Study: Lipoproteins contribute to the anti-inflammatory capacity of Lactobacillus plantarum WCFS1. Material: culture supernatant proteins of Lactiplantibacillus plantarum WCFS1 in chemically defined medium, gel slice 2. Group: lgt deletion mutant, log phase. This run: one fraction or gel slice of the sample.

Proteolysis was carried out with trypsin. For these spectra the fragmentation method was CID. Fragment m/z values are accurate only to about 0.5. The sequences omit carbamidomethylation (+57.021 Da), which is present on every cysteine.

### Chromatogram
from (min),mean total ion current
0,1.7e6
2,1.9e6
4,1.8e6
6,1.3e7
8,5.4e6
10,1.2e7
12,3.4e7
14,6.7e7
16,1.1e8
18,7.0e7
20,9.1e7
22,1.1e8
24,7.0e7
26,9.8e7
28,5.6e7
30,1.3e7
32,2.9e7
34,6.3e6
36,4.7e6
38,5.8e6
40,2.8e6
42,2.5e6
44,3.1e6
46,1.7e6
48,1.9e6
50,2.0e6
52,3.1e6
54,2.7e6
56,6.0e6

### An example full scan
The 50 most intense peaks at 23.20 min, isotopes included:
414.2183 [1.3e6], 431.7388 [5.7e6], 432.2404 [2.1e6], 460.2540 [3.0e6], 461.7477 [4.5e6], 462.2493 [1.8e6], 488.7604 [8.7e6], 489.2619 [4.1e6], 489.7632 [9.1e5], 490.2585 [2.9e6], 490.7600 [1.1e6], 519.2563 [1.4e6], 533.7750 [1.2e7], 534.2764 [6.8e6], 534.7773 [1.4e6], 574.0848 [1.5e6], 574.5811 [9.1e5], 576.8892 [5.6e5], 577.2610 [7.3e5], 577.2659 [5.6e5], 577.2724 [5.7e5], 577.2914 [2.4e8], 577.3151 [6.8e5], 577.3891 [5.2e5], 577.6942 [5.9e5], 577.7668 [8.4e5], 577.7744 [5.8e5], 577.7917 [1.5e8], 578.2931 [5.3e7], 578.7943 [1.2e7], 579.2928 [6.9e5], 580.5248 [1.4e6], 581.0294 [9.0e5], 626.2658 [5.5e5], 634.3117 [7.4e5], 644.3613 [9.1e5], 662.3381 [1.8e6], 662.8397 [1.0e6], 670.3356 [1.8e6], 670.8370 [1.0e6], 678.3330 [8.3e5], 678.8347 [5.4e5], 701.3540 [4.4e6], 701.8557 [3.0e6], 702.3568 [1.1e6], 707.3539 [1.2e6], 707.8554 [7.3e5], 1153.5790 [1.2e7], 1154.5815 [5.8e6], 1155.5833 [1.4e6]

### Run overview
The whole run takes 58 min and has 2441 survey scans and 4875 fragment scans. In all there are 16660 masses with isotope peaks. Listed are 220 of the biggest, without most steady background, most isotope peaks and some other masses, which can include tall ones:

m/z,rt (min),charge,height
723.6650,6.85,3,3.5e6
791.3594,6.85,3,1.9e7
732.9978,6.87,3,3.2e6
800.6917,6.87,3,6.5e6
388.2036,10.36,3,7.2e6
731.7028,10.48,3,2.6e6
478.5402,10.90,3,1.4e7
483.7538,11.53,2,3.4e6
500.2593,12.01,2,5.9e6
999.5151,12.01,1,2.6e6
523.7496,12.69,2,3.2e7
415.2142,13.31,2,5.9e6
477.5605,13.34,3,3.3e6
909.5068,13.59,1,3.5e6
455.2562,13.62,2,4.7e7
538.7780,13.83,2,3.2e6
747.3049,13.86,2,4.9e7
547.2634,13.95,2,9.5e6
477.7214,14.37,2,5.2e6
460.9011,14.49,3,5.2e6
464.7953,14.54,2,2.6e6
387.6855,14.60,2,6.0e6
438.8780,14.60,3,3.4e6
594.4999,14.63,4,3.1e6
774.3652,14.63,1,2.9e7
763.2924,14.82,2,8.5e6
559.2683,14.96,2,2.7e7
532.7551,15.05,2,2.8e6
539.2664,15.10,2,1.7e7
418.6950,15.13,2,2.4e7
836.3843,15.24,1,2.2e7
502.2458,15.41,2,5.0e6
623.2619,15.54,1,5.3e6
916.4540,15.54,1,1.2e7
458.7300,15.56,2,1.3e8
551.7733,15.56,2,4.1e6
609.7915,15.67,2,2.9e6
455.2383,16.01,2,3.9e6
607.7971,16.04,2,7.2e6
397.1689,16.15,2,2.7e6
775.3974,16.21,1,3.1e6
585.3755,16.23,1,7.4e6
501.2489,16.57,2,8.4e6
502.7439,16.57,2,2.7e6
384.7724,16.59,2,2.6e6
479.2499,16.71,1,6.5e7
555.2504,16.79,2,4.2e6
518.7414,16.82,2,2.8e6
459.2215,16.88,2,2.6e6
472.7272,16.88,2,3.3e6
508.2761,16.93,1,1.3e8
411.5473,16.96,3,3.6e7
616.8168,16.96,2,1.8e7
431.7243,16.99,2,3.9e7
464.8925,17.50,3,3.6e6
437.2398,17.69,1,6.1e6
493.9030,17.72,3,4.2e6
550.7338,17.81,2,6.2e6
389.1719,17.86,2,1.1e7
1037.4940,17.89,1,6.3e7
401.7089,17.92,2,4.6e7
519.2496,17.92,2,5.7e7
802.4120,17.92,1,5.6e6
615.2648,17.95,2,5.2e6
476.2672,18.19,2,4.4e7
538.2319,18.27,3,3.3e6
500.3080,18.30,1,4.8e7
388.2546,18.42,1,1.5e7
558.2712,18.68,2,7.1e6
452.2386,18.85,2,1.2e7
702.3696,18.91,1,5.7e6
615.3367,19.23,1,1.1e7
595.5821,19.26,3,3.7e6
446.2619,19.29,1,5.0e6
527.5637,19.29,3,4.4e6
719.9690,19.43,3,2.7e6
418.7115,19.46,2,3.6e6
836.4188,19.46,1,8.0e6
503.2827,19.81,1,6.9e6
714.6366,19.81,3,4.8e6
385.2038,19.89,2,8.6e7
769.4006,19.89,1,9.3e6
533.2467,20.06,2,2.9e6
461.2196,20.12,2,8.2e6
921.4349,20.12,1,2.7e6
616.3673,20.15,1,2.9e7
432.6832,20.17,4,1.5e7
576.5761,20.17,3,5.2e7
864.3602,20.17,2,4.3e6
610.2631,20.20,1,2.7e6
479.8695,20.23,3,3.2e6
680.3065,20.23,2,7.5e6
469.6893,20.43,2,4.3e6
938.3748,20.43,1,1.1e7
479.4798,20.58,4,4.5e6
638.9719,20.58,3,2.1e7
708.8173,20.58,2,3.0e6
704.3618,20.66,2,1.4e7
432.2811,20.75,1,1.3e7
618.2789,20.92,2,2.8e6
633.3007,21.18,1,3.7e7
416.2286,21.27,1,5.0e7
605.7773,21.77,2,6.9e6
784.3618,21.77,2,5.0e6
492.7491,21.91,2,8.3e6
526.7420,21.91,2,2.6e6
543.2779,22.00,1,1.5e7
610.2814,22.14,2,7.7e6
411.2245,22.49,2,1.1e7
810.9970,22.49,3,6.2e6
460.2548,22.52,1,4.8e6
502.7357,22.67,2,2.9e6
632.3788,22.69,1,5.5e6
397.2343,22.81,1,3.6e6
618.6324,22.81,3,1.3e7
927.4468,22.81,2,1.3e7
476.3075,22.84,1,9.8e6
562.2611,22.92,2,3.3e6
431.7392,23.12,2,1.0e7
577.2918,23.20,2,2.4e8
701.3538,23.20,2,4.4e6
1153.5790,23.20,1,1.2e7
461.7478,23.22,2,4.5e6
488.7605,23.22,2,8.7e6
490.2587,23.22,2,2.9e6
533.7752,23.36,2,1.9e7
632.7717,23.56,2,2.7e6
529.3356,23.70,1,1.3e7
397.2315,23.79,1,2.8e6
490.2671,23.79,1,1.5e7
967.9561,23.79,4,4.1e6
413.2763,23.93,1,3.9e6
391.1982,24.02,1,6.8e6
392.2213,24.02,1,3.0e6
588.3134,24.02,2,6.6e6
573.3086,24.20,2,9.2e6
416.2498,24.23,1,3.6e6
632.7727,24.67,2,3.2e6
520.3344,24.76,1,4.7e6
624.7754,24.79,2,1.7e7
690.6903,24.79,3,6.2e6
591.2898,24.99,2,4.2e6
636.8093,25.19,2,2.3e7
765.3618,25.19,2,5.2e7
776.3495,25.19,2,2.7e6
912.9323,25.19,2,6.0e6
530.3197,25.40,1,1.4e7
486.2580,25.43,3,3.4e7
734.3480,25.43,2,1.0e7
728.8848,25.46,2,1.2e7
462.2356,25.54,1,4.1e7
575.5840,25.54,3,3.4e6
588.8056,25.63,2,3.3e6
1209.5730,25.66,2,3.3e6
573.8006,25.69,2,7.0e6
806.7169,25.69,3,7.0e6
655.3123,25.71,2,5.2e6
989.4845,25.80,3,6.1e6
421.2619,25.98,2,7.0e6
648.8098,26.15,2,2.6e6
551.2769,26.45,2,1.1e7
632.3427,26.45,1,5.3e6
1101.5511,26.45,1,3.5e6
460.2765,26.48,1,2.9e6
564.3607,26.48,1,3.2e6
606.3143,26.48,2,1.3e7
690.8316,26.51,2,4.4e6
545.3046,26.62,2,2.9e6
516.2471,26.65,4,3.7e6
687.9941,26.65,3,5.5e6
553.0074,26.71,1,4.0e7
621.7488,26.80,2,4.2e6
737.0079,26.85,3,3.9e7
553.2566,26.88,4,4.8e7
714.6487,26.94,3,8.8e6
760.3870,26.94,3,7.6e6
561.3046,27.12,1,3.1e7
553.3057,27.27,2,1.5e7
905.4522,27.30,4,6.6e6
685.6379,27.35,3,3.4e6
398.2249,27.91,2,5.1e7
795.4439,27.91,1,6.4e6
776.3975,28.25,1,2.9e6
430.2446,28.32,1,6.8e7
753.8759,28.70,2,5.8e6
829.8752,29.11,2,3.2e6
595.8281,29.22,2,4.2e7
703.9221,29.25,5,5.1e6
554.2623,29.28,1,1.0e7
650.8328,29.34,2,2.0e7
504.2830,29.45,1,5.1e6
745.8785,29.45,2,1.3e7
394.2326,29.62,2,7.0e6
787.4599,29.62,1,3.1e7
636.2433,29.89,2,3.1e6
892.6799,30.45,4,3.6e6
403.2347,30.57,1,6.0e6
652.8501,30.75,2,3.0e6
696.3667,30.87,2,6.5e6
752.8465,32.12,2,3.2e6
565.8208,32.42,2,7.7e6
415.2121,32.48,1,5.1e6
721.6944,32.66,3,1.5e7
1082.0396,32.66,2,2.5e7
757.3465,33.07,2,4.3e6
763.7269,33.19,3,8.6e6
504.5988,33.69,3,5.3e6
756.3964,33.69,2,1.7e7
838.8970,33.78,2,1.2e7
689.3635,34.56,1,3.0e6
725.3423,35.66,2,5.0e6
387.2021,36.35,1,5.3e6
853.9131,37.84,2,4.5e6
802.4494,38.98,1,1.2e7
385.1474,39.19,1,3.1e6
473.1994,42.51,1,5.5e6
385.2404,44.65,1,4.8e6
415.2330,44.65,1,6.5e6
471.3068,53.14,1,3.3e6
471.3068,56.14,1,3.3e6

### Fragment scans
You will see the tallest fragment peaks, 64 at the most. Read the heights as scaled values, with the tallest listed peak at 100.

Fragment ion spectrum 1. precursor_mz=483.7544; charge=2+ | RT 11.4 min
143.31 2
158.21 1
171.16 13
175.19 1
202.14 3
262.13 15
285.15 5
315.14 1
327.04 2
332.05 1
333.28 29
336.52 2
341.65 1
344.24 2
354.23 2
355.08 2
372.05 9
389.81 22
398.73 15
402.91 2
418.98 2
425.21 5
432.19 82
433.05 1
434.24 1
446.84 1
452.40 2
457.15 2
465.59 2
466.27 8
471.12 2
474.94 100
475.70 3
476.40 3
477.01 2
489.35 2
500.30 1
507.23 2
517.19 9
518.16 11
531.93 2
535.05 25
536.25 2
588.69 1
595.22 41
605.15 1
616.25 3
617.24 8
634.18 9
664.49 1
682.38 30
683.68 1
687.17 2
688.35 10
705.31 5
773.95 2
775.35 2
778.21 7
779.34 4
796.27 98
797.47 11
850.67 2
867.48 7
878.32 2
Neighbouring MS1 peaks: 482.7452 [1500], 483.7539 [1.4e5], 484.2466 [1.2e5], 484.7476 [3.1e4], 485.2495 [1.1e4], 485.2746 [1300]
Peak labels: 262.13 y2 +SR; 333.28 y3 +A; 432.19 y4 +V; 595.22 y5 +Y; 682.38 y6 +S; 796.27 y7 +N; 398.73 y7 2+; 867.48 y8 +A; 171.16 b2 +VA; 285.15 b3 +N; 372.05 b4 +S; 535.05 b5 +Y; 634.18 b6 +V; 705.31 b7 +A; 778.21 y7-H2O; 389.81 y7-H2O 2+; 354.23 b4-H2O; 517.19 b5-H2O; 518.16 b5-NH3; 616.25 b6-H2O; 617.24 b6-NH3; 688.35 b7-NH3; 775.35 b8-NH3; 507.23 a5; 474.94 prec-H2O 2+; 433.05 y4 isotope; 536.25 b5 isotope
Leading candidate: VANSYVASR
Confidence: very high

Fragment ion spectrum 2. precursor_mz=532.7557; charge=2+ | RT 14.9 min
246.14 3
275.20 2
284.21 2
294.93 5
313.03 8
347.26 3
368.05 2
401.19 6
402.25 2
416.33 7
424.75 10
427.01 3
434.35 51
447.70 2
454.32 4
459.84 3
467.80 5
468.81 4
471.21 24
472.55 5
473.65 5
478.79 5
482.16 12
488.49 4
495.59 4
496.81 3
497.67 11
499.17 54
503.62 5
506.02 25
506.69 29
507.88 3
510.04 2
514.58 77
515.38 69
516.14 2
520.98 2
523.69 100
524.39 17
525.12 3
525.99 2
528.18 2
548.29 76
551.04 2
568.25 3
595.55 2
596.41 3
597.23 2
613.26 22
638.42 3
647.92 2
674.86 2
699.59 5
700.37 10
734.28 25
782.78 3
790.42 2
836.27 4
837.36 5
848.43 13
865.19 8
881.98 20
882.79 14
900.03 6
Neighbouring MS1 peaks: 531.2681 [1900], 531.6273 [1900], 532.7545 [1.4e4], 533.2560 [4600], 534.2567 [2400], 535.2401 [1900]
Peak labels: 246.14 y2 +VK; 347.26 y3 +T; 434.35 y4 +S; 548.29 y5 +N; 734.28 y6 +W; 848.43 y7 +N; 424.75 y7 2+; 313.03 b3-H2O; 499.17 b4-H2O; 613.26 b5-H2O; 700.37 b6-H2O; 523.69 prec-H2O 2+
Leading candidate: ESNWNSTVK
Confidence: very high

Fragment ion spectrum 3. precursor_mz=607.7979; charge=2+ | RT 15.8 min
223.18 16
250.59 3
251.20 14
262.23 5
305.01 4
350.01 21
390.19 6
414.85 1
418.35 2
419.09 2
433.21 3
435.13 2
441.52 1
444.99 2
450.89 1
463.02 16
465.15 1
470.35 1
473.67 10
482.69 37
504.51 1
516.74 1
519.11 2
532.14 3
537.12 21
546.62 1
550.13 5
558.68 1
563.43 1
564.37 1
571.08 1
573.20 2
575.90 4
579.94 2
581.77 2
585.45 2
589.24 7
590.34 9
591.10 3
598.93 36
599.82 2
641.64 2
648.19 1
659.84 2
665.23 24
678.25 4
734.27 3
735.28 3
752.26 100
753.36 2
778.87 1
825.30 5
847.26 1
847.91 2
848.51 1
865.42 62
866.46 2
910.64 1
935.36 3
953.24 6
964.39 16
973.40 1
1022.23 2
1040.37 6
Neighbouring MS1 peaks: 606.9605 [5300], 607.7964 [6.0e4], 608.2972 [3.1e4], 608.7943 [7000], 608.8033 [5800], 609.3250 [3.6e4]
Peak labels: 262.23 y2 +SR; 390.19 y3 +Q; 537.12 y4 +M[+15.9949]; 665.23 y5 +Q; 752.26 y6 +S; 865.42 y7 +L; 433.21 y7 2+; 964.39 y8 +V; 482.69 y8 2+; 251.20 b2 +SY; 350.01 b3 +V; 463.02 b4 +L; 550.13 b5 +S; 678.25 b6 +Q; 825.30 b7 +M[+15.9949]; 953.24 b8 +Q; 1040.37 b9 +S; 734.27 y6-H2O; 735.28 y6-NH3; 473.67 y8-H2O 2+; 444.99 b4-H2O; 532.14 b5-H2O; 935.36 b8-H2O; 223.18 a2; 598.93 prec-H2O 2+; 753.36 y6 isotope; 866.46 y7 isotope
Leading candidate: SYVLSQM[+15.9949]QSR
Confidence: very high

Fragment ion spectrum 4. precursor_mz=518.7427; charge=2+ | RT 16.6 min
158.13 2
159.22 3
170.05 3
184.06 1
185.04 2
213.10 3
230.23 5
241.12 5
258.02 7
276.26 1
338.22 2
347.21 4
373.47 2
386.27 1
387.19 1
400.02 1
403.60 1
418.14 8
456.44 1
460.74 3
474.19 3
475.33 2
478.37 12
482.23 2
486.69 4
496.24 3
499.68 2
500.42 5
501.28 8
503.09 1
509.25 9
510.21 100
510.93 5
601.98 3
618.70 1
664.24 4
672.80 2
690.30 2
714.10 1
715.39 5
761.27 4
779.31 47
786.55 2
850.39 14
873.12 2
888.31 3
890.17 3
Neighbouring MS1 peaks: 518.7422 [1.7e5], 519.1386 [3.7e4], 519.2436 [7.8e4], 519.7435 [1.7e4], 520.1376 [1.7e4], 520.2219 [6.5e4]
Peak labels: 347.21 y3 +AEK; 418.14 y4 +A; 664.24 y6 +M[+15.9949]V; 779.31 y7 +D; 850.39 y8 +A; 890.17 b8; 230.23 a2
Leading candidate: WADM[+15.9949]VAAEK
Confidence: very high

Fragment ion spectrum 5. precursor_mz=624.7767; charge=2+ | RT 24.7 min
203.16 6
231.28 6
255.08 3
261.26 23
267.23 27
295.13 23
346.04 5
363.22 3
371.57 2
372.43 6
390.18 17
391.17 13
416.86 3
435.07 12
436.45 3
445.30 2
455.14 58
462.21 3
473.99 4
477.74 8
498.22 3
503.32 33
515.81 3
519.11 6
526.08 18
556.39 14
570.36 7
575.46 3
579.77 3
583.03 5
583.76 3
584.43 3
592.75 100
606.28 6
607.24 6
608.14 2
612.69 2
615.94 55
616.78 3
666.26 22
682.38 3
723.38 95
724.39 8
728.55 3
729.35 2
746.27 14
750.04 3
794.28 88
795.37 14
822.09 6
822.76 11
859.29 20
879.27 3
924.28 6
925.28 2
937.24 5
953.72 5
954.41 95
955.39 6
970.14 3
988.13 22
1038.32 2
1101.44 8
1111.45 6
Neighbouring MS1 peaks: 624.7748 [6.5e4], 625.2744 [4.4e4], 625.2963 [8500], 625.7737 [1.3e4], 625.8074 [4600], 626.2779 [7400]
Peak labels: 261.26 y3 +GGK; 390.18 y4 +E; 503.32 y5 +L; 666.26 y6 +Y; 723.38 y7 +G; 794.28 y8 +A; 954.41 y9 +C; 477.74 y9 2+; 1101.44 y10 +F; 295.13 b2 +M[+15.9949]F; 455.14 b3 +C; 526.08 b4 +A; 583.03 b5 +G; 746.27 b6 +Y; 859.29 b7 +L; 267.23 a2; 498.22 a4; 615.94 prec-H2O 2+; 724.39 y7 isotope; 795.37 y8 isotope; 955.39 y9 isotope
Leading candidate: M[+15.9949]FCAGYLEGGK
Confidence: very high

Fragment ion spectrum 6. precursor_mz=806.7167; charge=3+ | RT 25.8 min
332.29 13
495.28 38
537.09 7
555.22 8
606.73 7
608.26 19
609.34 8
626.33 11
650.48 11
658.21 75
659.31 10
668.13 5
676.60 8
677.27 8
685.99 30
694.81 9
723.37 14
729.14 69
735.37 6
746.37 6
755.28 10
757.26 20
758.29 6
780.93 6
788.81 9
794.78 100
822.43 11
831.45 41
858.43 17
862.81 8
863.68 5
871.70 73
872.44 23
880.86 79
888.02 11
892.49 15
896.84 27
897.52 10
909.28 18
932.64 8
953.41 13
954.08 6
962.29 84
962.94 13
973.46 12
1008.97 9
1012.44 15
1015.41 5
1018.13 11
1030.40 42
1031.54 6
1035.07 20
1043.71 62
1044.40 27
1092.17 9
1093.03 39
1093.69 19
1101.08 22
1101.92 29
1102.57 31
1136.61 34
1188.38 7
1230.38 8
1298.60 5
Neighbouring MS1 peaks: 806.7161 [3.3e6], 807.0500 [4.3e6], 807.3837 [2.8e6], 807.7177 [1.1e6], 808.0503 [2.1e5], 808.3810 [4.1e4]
Peak labels: 332.29 y3 +NAK; 495.28 y4 +Y; 658.21 y5 +Y; 757.26 y6 +V; 858.43 y7 +T; 973.46 y8 +D; 1030.40 y9 +G; 1188.38 y11 +SA; 676.60 y12 2+ +Y; 755.28 y14 2+ +GT; 896.84 y17 2+ +PSV; 932.64 y18 2+ +A; 1018.13 y20 2+ +GN; 1101.92 y22 2+ +PA; 555.22 b6; 626.33 b7 +A; 909.28 b10 +PSV; 1230.38 b13 +GTY; 694.81 b15 2+ +SA; 780.93 b17 2+ +GD; 831.45 b18 2+ +T; 880.86 b19 2+ +V; 962.29 b20 2+ +Y; 1043.71 b21 2+ +Y; 1101.08 b22 2+ +N; 1136.61 b23 2+ +A; 1012.44 y9-H2O; 746.37 y14-H2O 2+; 888.02 y17-H2O 2+; 1008.97 y20-H2O 2+; 537.09 b6-H2O; 608.26 b7-H2O; 606.73 b13-H2O 2+; 650.48 b14-H2O 2+; 685.99 b15-H2O 2+; 822.43 b18-H2O 2+; 871.70 b19-H2O 2+; 953.41 b20-H2O 2+; 1035.07 b21-H2O 2+; 1092.17 b22-H2O 2+; 723.37 b16 2+ or b8; 609.34 b7-H2O isotope; 758.29 y6 isotope; 1031.54 y9 isotope
Leading candidate: NTPAGNAPSVGTYSAGDTVYYNAK
Confidence: very high

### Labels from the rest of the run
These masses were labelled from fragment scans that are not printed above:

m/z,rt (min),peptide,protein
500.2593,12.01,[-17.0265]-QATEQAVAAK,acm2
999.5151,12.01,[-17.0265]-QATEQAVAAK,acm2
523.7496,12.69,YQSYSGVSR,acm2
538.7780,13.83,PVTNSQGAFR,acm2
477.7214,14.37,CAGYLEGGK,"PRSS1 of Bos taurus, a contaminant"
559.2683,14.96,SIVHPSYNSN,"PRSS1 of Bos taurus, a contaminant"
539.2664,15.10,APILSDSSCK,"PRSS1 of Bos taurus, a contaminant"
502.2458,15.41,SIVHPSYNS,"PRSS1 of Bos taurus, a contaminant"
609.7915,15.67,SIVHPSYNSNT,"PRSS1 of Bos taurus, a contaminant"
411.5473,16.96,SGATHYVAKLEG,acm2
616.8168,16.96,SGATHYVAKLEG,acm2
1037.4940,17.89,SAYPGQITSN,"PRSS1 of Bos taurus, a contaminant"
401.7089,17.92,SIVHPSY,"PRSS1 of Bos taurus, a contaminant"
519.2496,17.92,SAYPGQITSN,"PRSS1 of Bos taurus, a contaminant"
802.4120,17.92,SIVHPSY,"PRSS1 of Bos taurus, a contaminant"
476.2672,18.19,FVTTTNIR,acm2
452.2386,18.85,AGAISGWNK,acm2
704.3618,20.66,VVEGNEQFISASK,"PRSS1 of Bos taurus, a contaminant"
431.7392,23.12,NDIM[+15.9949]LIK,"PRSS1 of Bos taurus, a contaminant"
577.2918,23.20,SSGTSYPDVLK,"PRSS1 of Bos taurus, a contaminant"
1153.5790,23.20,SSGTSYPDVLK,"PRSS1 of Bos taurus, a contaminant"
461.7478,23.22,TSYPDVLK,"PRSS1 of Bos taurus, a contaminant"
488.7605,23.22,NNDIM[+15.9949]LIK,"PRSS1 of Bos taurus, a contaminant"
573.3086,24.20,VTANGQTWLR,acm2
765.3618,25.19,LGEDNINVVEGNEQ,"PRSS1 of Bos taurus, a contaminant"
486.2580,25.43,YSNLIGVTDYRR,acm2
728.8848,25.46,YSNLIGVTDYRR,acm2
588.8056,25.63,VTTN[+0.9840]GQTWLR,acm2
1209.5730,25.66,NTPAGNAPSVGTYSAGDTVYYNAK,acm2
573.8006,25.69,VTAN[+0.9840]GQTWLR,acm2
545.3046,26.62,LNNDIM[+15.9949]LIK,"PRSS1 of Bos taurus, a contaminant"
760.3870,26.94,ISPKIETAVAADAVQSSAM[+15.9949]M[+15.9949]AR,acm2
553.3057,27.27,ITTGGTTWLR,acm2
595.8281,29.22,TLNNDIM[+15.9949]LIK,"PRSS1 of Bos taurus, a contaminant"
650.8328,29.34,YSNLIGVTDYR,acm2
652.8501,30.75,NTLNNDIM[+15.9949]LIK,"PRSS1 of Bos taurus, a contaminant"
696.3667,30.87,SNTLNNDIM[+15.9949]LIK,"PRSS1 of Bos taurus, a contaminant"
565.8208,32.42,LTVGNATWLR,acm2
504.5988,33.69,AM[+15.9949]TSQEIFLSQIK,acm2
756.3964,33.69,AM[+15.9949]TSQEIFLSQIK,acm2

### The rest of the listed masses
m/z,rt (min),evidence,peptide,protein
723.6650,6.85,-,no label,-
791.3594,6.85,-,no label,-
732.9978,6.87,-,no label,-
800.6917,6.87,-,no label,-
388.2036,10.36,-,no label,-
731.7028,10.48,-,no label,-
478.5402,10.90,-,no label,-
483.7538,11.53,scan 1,VANSYVASR,Putative cell wall hydrolase LytN (A0A1E3KPR1)
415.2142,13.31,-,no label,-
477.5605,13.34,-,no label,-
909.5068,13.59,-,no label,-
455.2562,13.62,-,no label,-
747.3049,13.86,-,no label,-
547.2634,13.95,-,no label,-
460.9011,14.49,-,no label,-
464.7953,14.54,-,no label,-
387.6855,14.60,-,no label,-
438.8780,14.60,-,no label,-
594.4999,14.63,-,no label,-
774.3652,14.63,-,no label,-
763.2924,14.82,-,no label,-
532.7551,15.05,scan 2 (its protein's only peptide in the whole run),ESNWNSTVK,Extracellular transglycosylase (F9UTQ7) (rests on one peptide)
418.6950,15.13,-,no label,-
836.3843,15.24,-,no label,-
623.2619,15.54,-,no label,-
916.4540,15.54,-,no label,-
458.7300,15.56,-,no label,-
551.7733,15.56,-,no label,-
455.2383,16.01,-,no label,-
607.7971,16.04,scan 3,SYVLSQM[+15.9949]QSR,"Extracellular transglycosylase, with LysM peptidoglycan binding domain (F9USE1)"
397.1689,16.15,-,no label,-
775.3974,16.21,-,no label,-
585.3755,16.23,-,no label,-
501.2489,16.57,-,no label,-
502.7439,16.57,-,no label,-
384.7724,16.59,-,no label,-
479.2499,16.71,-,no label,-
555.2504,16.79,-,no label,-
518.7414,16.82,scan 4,WADM[+15.9949]VAAEK,oppA
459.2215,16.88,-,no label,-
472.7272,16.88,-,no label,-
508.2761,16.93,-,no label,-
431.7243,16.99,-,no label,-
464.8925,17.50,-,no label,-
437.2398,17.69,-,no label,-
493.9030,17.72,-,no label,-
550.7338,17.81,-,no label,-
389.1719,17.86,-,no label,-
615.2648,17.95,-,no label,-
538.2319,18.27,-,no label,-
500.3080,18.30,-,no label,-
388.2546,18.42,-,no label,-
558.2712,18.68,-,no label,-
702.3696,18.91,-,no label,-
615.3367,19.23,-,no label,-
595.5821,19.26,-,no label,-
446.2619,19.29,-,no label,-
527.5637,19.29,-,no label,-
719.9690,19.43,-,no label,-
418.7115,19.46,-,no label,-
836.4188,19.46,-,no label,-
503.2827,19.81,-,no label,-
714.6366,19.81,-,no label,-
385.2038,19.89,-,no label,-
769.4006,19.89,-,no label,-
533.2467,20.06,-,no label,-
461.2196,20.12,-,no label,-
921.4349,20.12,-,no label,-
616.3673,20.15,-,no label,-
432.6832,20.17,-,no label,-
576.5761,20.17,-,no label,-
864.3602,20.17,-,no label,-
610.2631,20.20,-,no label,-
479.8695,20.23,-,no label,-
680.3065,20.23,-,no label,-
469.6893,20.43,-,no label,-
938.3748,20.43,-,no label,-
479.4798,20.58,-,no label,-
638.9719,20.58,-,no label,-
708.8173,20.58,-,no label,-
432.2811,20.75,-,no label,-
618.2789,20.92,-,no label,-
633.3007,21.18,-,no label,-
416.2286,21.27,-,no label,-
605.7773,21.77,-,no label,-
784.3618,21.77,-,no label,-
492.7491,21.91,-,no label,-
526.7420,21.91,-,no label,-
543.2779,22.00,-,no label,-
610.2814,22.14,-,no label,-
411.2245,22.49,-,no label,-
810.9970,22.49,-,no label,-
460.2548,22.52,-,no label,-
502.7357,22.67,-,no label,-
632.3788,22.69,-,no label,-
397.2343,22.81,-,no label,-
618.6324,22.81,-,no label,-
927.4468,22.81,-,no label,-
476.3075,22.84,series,"likely an ethoxylated polymer, one of a series with steps of C2H4O",-
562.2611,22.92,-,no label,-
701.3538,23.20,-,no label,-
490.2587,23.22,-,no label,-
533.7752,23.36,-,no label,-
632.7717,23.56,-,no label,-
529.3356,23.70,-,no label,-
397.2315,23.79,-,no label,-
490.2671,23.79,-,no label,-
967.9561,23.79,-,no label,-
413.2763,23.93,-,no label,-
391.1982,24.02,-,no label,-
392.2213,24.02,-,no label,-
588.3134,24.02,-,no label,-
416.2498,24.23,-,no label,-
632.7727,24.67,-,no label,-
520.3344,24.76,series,"likely an ethoxylated polymer, one of a series with steps of C2H4O",-
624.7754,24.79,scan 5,M[+15.9949]FCAGYLEGGK,"PRSS1 of Bos taurus, a contaminant"
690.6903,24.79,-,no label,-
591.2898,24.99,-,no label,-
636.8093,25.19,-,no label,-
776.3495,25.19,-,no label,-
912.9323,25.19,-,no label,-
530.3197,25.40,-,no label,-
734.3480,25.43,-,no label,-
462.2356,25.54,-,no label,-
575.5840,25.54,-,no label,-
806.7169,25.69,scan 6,NTPAGNAPSVGTYSAGDTVYYNAK,acm2
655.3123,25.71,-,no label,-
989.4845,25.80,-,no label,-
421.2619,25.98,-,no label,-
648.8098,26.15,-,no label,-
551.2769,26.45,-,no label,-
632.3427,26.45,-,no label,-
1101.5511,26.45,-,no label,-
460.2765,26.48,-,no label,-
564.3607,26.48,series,"likely an ethoxylated polymer, one of a series with steps of C2H4O",-
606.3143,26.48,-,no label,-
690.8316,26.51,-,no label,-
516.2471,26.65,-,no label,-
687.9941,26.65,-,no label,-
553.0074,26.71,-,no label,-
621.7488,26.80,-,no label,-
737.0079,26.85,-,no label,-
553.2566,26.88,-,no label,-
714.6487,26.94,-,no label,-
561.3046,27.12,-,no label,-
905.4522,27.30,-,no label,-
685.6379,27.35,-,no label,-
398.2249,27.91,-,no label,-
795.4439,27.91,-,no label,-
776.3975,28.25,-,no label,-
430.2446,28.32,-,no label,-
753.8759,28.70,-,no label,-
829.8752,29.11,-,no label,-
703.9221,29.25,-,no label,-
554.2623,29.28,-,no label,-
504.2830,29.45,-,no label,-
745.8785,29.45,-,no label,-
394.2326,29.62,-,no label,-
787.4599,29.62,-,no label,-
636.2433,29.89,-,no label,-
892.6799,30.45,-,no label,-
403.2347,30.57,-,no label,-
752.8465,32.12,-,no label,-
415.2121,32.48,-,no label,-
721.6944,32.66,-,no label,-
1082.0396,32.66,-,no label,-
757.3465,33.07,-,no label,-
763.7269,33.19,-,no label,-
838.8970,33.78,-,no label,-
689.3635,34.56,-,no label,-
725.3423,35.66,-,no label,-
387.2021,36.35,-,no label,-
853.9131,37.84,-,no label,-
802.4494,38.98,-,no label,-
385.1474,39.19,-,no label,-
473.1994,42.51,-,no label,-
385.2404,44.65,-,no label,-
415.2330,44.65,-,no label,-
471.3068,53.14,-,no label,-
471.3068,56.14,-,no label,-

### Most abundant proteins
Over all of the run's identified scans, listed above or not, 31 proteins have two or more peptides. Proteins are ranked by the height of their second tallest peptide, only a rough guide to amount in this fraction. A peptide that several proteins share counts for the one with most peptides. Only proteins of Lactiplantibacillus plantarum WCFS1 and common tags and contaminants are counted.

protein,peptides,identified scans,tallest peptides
"Serine protease 1 (PRSS1, P00760, Bos taurus), a common contaminant",59,99,2.4e8 5.7e7 5.2e7
"Cell wall hydrolase/muramidase (acm2, F9URD9)",97,170,4.4e7 3.4e7 3.2e7
"Oligopeptide ABC transporter, substrate binding protein (oppA, F9UN51)",63,92,3.4e6 2.8e6 2.4e6
"Extracellular transglycosylase, with LysM peptidoglycan binding domain (lp_2847, F9URU9)",7,10,2.2e6 2.1e6 4.6e5
"Extracellular transglycosylase, with LysM peptidoglycan binding domain (lp_3014, F9USE1)",6,10,7.2e6 1.8e6 1.5e6
"Putative cell wall hydrolase LytN (LPJSA22_03333, A0A1E3KPR1)",10,22,3.4e6 1.1e6 3.2e5
"Glyceraldehyde-3-phosphate dehydrogenase (gapB, F9UM10)",16,20,9.5e5 9.2e5 4.3e5
"Extracellular protein, NlpC/P60 family,gamma-D-glutamate-meso-diaminopimelate muropeptidase (lp_2162, F9UQA0)",6,8,6.2e5 6.0e5 1.8e5
"Lipoprotein, FMN-binding protein (lp_1070, F9UMN8)",10,12,9.4e5 4.7e5 3.9e5
"Extracellular protein,gamma-D-glutamate-meso-diaminopimelate muropeptidase (lp_3421, F9UUA0)",10,15,5.6e5 4.5e5 1.9e5
"Foldase protein PrsA 1 (prsA1, Q88X05)",17,21,7.9e5 3.9e5 3.3e5
"Cystine ABC transporter, substrate binding protein (lp_3209, F9UTB5)",14,17,5.7e5 3.7e5 2.9e5
"Keratin, type II cytoskeletal 1 (KRT1, P04264, Homo sapiens), a common contaminant",22,24,4.8e5 2.0e5 1.9e5
"Lipoprotein (lp_2350, F9UQQ2)",16,18,3.4e5 1.8e5 1.1e5
"Keratin, type I cytoskeletal 9 (KRT9, P35527, Homo sapiens), a common contaminant",9,9,1.6e5 1.5e5 4.6e4
"Mannose-specific adhesin, LPXTG-motif cell wall anchor (msa, F9UN23)",11,14,1.3e5 1.2e5 1.1e5
"Lysozyme/muramidase, glycoside hydrolase family 25 (lp_3093, F9USK7)",10,13,1.9e5 1.2e5 6.9e4
"Adherence protein, chitin-binding domain (lp_1697, F9UP60)",4,4,1.6e5 1.2e5 4.2e4
"Extracellular protein, cell-wall anchored (lp_2145, F9UQ85)",2,2,3.7e5 1.2e5
"Keratin, type I cytoskeletal 10 (KRT10, P13645, Homo sapiens), a common contaminant",11,12,1.8e5 1.1e5 8.0e4
"Extracellular protein (lp_2809, F9URS2)",6,6,1.1e5 4.2e4 2.1e4
"Beta-lactoglobulin (LGB, P02754, Bos taurus), a common contaminant",4,4,3.2e4 3.0e4 1.0e4
"Prophage P1 protein 2, mitogenic factor, cell surface lipoprotein (lp_0625, F9UL89)",3,3,4.1e4 2.9e4 2.7e4
"Aminopeptidase (pepN, F9UMD4)",9,9,3.2e4 2.8e4 9300
"Iron chelatin ABC transporter, substrate binding protein (fhuD, F9USL7)",6,6,5.7e4 2.5e4 1.6e4
"FAD:protein FMN transferase (apbE1, F9UMN9)",6,6,4.9e4 2.0e4 1.2e4
"Keratin, type II cytoskeletal 2 epidermal (KRT2, P35908, Homo sapiens), a common contaminant",4,4,2.9e4 1.4e4 4800
"Maltodextrin-binding protein (mdxE, F9USY7)",3,3,3.2e4 1.4e4 1.1e4
"Cell surface protein, LPXTG-motif cell wall anchor (wapA, F9US93)",3,4,9.8e4 1.3e4 0
"Lipoprotein (lp_0473, F9UKV7)",2,2,1.2e5 9400
"Lipoprotein (lp_1812, F9UPF5)",2,2,1.7e5 0